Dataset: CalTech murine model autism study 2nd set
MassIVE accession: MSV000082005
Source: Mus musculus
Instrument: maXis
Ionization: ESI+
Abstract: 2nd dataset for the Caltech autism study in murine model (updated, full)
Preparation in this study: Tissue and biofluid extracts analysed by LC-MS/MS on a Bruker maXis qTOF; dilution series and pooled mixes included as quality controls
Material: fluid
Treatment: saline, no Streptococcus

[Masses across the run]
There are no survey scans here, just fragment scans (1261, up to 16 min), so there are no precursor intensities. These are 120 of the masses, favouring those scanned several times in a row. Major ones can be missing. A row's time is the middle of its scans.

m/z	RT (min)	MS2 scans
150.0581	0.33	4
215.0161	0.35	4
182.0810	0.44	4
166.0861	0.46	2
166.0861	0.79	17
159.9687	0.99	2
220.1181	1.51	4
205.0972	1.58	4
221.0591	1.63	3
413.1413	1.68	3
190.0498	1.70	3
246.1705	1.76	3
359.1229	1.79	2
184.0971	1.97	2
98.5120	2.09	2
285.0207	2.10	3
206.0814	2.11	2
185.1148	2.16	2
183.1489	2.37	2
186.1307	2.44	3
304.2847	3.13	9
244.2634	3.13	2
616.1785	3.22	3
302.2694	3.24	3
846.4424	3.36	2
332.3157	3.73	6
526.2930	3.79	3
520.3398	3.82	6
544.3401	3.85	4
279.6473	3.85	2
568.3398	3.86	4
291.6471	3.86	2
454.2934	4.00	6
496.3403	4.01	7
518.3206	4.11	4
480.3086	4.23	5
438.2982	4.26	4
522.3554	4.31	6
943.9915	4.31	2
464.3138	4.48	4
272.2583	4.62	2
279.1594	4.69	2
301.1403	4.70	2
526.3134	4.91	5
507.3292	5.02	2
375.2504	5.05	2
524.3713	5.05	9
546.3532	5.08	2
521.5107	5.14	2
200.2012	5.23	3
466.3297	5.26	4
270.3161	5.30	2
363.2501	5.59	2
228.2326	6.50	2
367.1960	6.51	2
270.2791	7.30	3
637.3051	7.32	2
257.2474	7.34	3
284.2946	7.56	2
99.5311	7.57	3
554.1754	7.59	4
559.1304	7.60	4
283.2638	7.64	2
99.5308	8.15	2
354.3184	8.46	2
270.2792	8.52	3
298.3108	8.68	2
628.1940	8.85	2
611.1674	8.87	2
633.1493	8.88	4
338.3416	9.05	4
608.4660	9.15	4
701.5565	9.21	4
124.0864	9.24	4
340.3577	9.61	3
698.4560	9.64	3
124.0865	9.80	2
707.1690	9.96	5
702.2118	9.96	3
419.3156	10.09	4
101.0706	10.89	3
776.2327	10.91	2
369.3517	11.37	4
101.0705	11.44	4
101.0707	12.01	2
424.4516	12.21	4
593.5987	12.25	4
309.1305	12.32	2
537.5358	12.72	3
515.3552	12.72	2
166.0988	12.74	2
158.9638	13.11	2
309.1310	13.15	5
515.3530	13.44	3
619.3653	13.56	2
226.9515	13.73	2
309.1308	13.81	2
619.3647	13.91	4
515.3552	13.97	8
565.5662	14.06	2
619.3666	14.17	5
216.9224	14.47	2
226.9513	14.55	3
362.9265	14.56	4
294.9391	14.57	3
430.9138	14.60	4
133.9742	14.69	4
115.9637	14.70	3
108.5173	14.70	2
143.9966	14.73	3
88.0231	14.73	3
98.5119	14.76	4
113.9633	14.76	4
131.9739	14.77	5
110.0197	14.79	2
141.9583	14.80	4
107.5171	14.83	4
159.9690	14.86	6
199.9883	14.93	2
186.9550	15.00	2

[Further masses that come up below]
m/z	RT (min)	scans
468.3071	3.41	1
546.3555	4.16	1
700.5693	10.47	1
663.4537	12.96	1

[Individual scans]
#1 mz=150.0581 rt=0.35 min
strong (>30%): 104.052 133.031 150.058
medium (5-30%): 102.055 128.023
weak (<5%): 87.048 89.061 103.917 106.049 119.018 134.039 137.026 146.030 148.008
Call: Likely Methionine, CSCCC(N)C(=O)O (C5H11NO2S, [M+H]+). Estimated probability 0.90. Likely class: Carboxylic acids and derivatives.
Peaks:
- 150.058 = C5H12NO2S+ precursor
- 133.031 = C5H9O2S+
- 104.052 = C4H10NS+
- 102.055 = C4H8NO2+
Chance of each structure for C5H11NO2S [M+H]+:
- Methionine, CSCCC(N)C(=O)O, p=0.90
- none of these, p=0.10

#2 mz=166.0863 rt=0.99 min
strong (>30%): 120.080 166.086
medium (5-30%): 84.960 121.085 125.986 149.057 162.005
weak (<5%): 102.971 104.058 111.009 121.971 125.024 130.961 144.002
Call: Best structure, with high confidence: Phenylalanine, NC(Cc1ccccc1)C(=O)O (C9H11NO2, [M+H]+). Estimated probability 0.90. Likely class: Carboxylic acids and derivatives. A better scan would help confirm this.
Peaks:
- 166.086 = C9H12NO2+ precursor
- 120.080 = C8H10N+ phenylalanine immonium
Chance of each structure for C9H11NO2 [M+H]+:
- Phenylalanine, NC(Cc1ccccc1)C(=O)O, p=0.90
- none of these, p=0.10

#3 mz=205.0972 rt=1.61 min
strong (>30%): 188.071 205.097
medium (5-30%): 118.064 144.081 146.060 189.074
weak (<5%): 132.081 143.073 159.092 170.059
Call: [M+H]+, C11H12N2O2, NC(Cc1c[nH]c2ccccc12)C(=O)O, Tryptophan [level 2] Alternative with the same formula: O=C(O)CNCc1c[nH]c2ccccc12. Class: Indoles and derivatives.
Peaks:
- 205.097 = C11H13N2O2+ precursor
- 188.071 = C11H10NO2+
- 170.059 = C11H8NO+
- 159.092 = C10H11N2+
- 146.060 = C9H8NO+
- 144.081 = C10H10N+
- 132.081 = C9H10N+
- 118.064 = C8H8N+

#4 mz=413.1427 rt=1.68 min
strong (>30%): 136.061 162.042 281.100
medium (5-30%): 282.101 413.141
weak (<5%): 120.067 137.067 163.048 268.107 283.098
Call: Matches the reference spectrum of N6-Threonylcarbamoyladenosine. Formula C15H20N6O8, ion [M+H]+, structure CC(O)C(NC(=O)Nc1ncnc2c1ncn2C1OC(CO)C(O)C1O)C(=O)O. Compound class: Nucleosides, nucleotides, and analogues / Purine nucleosides.
Peaks:
- 413.141 = C15H21N6O8+ precursor
- 283.098 = C6H15N6O7+
- 281.100 = C10H13N6O4+ (piece *n1cnc2c(NC(=O)NC(C(=O)O)C(C)O)ncnc21)
- 162.042 = C6H4N5O+
- 120.067 = C4H10NO3+ (piece *NC(C(=O)O)C(C)O)

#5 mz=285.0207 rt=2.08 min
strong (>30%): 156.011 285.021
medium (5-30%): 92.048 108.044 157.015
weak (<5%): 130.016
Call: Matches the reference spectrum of Sulfachloropyridazine. Formula C10H9ClN4O2S, ion [M+H]+, structure Nc1ccc(S(=O)(=O)Nc2ccc(Cl)nn2)cc1. The isomer Sulfaclozine (Nc1ccc(S(=O)(=O)Nc2cncc(Cl)n2)cc1) fits about as well. Compound class: Benzenoids / Benzene and substituted derivatives.
Peaks:
- 285.021 = C10H10ClN4O2S+ precursor
- 156.011 = C6H6NO2S+
- 130.016 = C4H5ClN3+
- 108.044 = C6H6NO+

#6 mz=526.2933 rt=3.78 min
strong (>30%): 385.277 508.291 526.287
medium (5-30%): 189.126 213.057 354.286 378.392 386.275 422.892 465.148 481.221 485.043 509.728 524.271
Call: [M+H]+ of LPE 22:6, C27H44NO7P (rule-based lipid annotation).
Peaks:
- 526.287 = C27H45NO7P+ precursor
- 385.277 = C25H37O3+
- 189.126 = C13H17O+

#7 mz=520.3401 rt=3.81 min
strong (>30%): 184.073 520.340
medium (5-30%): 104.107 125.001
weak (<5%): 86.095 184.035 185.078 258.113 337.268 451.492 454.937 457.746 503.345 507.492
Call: Fragments are those of a lysophosphatidylcholine. Mass fits LPC 18:2, C26H50NO7P, as [M+H]+.
Peaks:
- 520.340 = C26H51NO7P+ precursor
- 258.113 = C15H16NO3+
- 184.073 = C5H15NO4P+
- 125.001 = C2H6O4P+
- 104.107 = C5H14NO+

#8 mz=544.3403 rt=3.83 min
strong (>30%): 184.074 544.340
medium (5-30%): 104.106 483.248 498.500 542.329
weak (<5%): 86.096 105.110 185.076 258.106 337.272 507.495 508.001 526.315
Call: [M+H]+ of LPC 20:4, C28H50NO7P (rule-based lipid annotation).
Peaks:
- 544.340 = C28H51NO7P+ precursor
- 184.074 = C5H15NO4P+
- 104.106 = C5H14NO+
- 86.096 = C5H12N+

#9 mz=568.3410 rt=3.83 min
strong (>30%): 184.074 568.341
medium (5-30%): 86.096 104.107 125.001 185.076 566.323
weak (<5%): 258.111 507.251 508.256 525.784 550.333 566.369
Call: Lipid: LPC 22:6 (C30H50NO7P, [M+H]+).
Peaks:
- 568.341 = C30H51NO7P+ precursor
- 550.333 = C30H49NO6P+
- 184.074 = C5H15NO4P+
- 125.001 = C2H6O4P+
- 104.107 = C5H14NO+
- 86.096 = C5H12N+

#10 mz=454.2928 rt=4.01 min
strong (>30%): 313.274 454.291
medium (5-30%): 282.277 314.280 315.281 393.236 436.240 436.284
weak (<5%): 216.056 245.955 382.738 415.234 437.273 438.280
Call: LPE 16:0, C21H44NO7P, [M+H]+; lysophosphatidylethanolamine by its class-specific fragments. Branching and the place of the chain on the backbone are not determined.
Peaks:
- 454.291 = C21H45NO7P+ precursor
- 436.284 = C21H43NO6P+
- 313.274 = C19H37O3+

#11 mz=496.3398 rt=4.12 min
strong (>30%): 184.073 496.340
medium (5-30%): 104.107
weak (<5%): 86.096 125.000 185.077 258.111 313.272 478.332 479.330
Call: LPC 16:0, C24H50NO7P, [M+H]+; lysophosphatidylcholine by its class-specific fragments.
Peaks:
- 496.340 = C24H51NO7P+ precursor
- 478.332 = C24H49NO6P+
- 184.073 = C5H15NO4P+
- 125.000 = C2H6O4P+
- 104.107 = C5H14NO+

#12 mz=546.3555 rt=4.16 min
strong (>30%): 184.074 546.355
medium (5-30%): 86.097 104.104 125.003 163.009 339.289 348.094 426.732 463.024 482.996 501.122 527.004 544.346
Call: Tentatively the lipid LPC 20:3 (C28H52NO7P, [M+H]+). Estimated probability 0.64.
Peaks:
- 546.355 = C28H53NO7P+ precursor
- 339.289 = C21H39O3+
- 184.074 = C5H15NO4P+
- 86.097 = C5H12N+

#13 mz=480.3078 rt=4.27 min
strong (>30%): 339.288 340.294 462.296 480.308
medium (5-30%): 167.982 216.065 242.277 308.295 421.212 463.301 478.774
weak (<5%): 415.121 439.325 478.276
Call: lysophosphatidylethanolamine; LPE 18:1; C23H46NO7P; [M+H]+.
Peaks:
- 480.308 = C23H47NO7P+ precursor
- 462.296 = C23H45NO6P+
- 339.288 = C21H39O3+
- 308.295 = C20H38NO+

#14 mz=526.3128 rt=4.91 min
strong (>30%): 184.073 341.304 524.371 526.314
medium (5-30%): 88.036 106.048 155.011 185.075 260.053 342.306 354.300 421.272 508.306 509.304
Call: [M+H]+ of LPS 18:0, C24H48NO9P. Estimated probability 0.94.
Peaks:
- 526.314 = C24H49NO9P+ precursor
- 508.306 = C24H47NO8P+
- 421.272 = C21H42O6P+
- 354.300 = C21H40NO3+
- 341.304 = C21H41O3+
- 260.053 = C6H15NO8P+
- 184.073 = C5H15NO4P+
- 155.011 = C3H8O5P+

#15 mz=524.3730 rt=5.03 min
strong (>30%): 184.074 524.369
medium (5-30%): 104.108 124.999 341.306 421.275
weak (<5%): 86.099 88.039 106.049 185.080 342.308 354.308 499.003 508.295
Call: LPC 18:0, C26H54NO7P, [M+H]+; lysophosphatidylcholine by its class-specific fragments.
Peaks:
- 524.369 = C26H55NO7P+ precursor
- 341.306 = C21H41O3+
- 185.080 = C9H13O4+
- 184.074 = C5H15NO4P+
- 106.049 = C3H8NO3+
- 104.108 = C5H14NO+
- 88.039 = C3H6NO2+

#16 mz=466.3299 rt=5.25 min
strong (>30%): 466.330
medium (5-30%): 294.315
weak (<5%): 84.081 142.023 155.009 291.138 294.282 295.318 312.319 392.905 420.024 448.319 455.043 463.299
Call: Probably LPE O-18:1, C23H48NO6P, as [M+H]+.

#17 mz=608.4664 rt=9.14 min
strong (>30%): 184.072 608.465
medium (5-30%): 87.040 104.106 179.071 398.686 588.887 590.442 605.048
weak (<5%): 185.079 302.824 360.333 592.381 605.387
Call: Level 3: LPC 24:0 | C32H66NO7P | [M+H]+.
Peaks:
- 608.465 = C32H67NO7P+ precursor
- 179.071 = C10H11O3+

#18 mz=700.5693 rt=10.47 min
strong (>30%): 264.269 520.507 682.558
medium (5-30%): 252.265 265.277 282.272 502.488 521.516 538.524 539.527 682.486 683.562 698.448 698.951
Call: [M+H]+ of HexCer 18:1;O2/16:0, C40H77NO8 (rule-based lipid annotation).
Peaks:
- 682.558 = C40H76NO7+
- 538.524 = C34H68NO3+
- 520.507 = C34H66NO2+
- 264.269 = C18H34N+

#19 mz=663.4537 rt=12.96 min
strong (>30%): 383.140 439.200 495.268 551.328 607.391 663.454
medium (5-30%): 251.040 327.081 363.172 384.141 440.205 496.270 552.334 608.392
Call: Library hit: Tris(2,4-di-tert-butylphenyl)phosphate; C42H63O4P; [M+H]+; CC(C)(C)c1ccc(OP(=O)(Oc2ccc(C(C)(C)C)cc2C(C)(C)C)Oc2ccc(C(C)(C)C)cc2C(C)(C)C)c(C(C)(C)C)c1. Compound class: Organic phosphoric acids and derivatives.
Peaks:
- 663.454 = C42H64O4P+ precursor
- 607.391 = C38H56O4P+
- 551.328 = C34H48O4P+
- 495.268 = C30H40O4P+
- 383.140 = C22H24O4P+

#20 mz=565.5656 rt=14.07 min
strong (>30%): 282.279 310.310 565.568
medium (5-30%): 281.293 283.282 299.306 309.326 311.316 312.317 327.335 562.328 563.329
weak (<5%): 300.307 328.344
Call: Likely N-[2-(hexadecanoylamino)ethyl]octadecanamide, CCCCCCCCCCCCCCCCCC(=O)NCCNC(=O)CCCCCCCCCCCCCCC or a close isomer (C36H72N2O2, [M+H]+). Estimated probability 0.74. Likely class: Fatty Acyls. A better scan would help confirm this.
Peaks:
- 565.568 = C36H73N2O2+ precursor
- 310.310 = C20H40NO+
- 309.326 = C20H41N2+
- 299.306 = C18H39N2O+
- 282.279 = C18H36NO+

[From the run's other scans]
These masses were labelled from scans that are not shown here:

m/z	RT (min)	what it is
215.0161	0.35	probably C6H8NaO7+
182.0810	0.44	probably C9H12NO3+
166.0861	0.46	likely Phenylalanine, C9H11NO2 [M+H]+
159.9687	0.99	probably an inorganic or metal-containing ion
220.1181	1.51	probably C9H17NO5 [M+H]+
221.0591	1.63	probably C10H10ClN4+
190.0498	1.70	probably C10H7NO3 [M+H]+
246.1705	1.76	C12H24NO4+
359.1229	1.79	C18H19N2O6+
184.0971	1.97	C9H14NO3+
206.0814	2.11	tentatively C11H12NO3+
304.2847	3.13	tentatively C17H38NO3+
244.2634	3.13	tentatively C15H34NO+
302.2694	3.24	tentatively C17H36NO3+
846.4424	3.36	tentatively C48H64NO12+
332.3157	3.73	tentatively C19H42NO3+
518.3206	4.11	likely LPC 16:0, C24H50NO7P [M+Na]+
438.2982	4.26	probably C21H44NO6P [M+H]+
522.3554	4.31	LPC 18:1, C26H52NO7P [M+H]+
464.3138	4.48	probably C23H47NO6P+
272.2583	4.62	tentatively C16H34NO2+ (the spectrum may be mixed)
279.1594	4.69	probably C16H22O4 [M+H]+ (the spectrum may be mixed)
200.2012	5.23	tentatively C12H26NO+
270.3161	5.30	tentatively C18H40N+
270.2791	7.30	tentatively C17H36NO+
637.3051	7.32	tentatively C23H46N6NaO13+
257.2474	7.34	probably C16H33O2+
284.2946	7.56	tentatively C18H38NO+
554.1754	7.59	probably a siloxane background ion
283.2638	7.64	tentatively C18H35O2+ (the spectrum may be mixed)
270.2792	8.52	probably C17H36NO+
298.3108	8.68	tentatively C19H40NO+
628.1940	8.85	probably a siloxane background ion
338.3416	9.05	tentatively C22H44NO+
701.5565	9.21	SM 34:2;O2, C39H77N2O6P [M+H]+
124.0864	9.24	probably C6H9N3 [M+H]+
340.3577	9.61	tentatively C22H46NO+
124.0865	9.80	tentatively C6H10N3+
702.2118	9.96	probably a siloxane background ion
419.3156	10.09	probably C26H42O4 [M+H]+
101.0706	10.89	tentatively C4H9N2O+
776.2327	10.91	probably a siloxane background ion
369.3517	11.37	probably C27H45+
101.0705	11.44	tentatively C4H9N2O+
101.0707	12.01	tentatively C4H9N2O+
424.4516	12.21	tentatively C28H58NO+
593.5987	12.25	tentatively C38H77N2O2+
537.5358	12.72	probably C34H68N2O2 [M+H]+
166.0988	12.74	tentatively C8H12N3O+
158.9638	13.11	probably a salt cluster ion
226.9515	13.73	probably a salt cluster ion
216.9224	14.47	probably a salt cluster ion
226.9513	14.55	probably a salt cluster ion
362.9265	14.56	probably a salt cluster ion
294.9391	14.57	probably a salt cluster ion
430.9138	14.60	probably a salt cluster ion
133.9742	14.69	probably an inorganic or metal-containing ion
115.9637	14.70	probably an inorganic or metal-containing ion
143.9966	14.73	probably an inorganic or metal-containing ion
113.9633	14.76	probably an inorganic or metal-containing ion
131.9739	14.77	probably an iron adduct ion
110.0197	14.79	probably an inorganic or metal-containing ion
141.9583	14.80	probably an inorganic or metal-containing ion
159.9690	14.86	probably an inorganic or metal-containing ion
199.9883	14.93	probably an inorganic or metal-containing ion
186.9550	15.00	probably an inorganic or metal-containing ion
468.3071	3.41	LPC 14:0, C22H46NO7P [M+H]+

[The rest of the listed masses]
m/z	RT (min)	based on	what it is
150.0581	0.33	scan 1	likely Methionine, C5H11NO2S [M+H]+
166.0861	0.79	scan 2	likely Phenylalanine, C9H11NO2 [M+H]+
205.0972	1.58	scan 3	putatively Tryptophan or an isomer, C11H12N2O2 [M+H]+
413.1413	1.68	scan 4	putatively N6-Threonylcarbamoyladenosine, C15H20N6O8 [M+H]+
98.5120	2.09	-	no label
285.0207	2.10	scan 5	putatively Sulfachloropyridazine or an isomer, C10H9ClN4O2S [M+H]+, often an added standard
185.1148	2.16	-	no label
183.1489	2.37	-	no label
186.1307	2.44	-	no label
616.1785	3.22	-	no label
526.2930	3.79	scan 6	LPE 22:6, C27H44NO7P [M+H]+
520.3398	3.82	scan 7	LPC 18:2, C26H50NO7P [M+H]+
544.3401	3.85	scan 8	LPC 20:4, C28H50NO7P [M+H]+
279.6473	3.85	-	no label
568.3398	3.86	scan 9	LPC 22:6, C30H50NO7P [M+H]+
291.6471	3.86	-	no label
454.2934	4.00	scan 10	LPE 16:0, C21H44NO7P [M+H]+
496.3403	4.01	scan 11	LPC 16:0, C24H50NO7P [M+H]+
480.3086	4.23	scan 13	LPE 18:1, C23H46NO7P [M+H]+
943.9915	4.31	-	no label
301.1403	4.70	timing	probably [M+Na]+ of the molecule that gives 279.1594 (C16H22O4)
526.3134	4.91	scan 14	LPS 18:0, C24H48NO9P [M+H]+
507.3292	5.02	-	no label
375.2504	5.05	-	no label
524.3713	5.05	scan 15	LPC 18:0, C26H54NO7P [M+H]+
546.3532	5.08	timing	probably [M+Na]+ of the molecule that gives 524.3713 (LPC 18:0)
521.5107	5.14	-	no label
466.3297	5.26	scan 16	likely LPE O-18:1, C23H48NO6P [M+H]+
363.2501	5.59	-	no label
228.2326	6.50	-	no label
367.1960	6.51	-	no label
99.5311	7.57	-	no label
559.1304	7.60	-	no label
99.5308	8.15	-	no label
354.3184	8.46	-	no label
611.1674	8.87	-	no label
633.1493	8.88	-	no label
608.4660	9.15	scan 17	LPC 24:0, C32H66NO7P [M+H]+
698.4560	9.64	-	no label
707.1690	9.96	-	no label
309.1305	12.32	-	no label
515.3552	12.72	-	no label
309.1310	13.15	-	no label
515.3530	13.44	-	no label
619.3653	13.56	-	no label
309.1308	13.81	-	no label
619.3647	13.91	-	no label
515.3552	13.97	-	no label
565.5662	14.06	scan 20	likely N-[2-(hexadecanoylamino)ethyl]octadecanamide or an isomer, C36H72N2O2 [M+H]+, usually a lab contaminant
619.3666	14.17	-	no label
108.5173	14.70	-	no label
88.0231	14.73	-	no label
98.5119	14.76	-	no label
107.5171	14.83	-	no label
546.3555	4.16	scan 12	tentatively LPC 20:3, C28H52NO7P [M+H]+
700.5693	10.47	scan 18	HexCer 18:1;O2/16:0, C40H77NO8 [M+H]+
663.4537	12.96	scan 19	putatively Tris(2,4-di-tert-butylphenyl)phosphate, C42H63O4P [M+H]+, usually a lab contaminant

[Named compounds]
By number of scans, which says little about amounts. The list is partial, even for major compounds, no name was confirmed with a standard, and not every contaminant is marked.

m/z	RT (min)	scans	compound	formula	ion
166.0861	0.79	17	likely Phenylalanine	C9H11NO2	[M+H]+
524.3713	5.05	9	LPC 18:0	C26H54NO7P	[M+H]+
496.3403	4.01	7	LPC 16:0	C24H50NO7P	[M+H]+
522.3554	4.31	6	LPC 18:1	C26H52NO7P	[M+H]+
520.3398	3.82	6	LPC 18:2	C26H50NO7P	[M+H]+
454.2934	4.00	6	LPE 16:0	C21H44NO7P	[M+H]+
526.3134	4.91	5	LPS 18:0	C24H48NO9P	[M+H]+
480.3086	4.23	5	LPE 18:1	C23H46NO7P	[M+H]+
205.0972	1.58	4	putatively Tryptophan or an isomer	C11H12N2O2	[M+H]+
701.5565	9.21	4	SM 34:2;O2	C39H77N2O6P	[M+H]+
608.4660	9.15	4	LPC 24:0	C32H66NO7P	[M+H]+
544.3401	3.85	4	LPC 20:4	C28H50NO7P	[M+H]+
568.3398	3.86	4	LPC 22:6	C30H50NO7P	[M+H]+
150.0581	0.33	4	likely Methionine	C5H11NO2S	[M+H]+
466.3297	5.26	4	likely LPE O-18:1	C23H48NO6P	[M+H]+
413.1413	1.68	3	putatively N6-Threonylcarbamoyladenosine	C15H20N6O8	[M+H]+
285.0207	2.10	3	putatively Sulfachloropyridazine or an isomer, often an added standard	C10H9ClN4O2S	[M+H]+
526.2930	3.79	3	LPE 22:6	C27H44NO7P	[M+H]+
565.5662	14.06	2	likely N-[2-(hexadecanoylamino)ethyl]octadecanamide or an isomer, usually a lab contaminant	C36H72N2O2	[M+H]+
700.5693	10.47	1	HexCer 18:1;O2/16:0	C40H77NO8	[M+H]+
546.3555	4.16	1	tentatively LPC 20:3	C28H52NO7P	[M+H]+
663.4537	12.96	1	putatively Tris(2,4-di-tert-butylphenyl)phosphate, usually a lab contaminant	C42H63O4P	[M+H]+
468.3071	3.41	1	LPC 14:0	C22H46NO7P	[M+H]+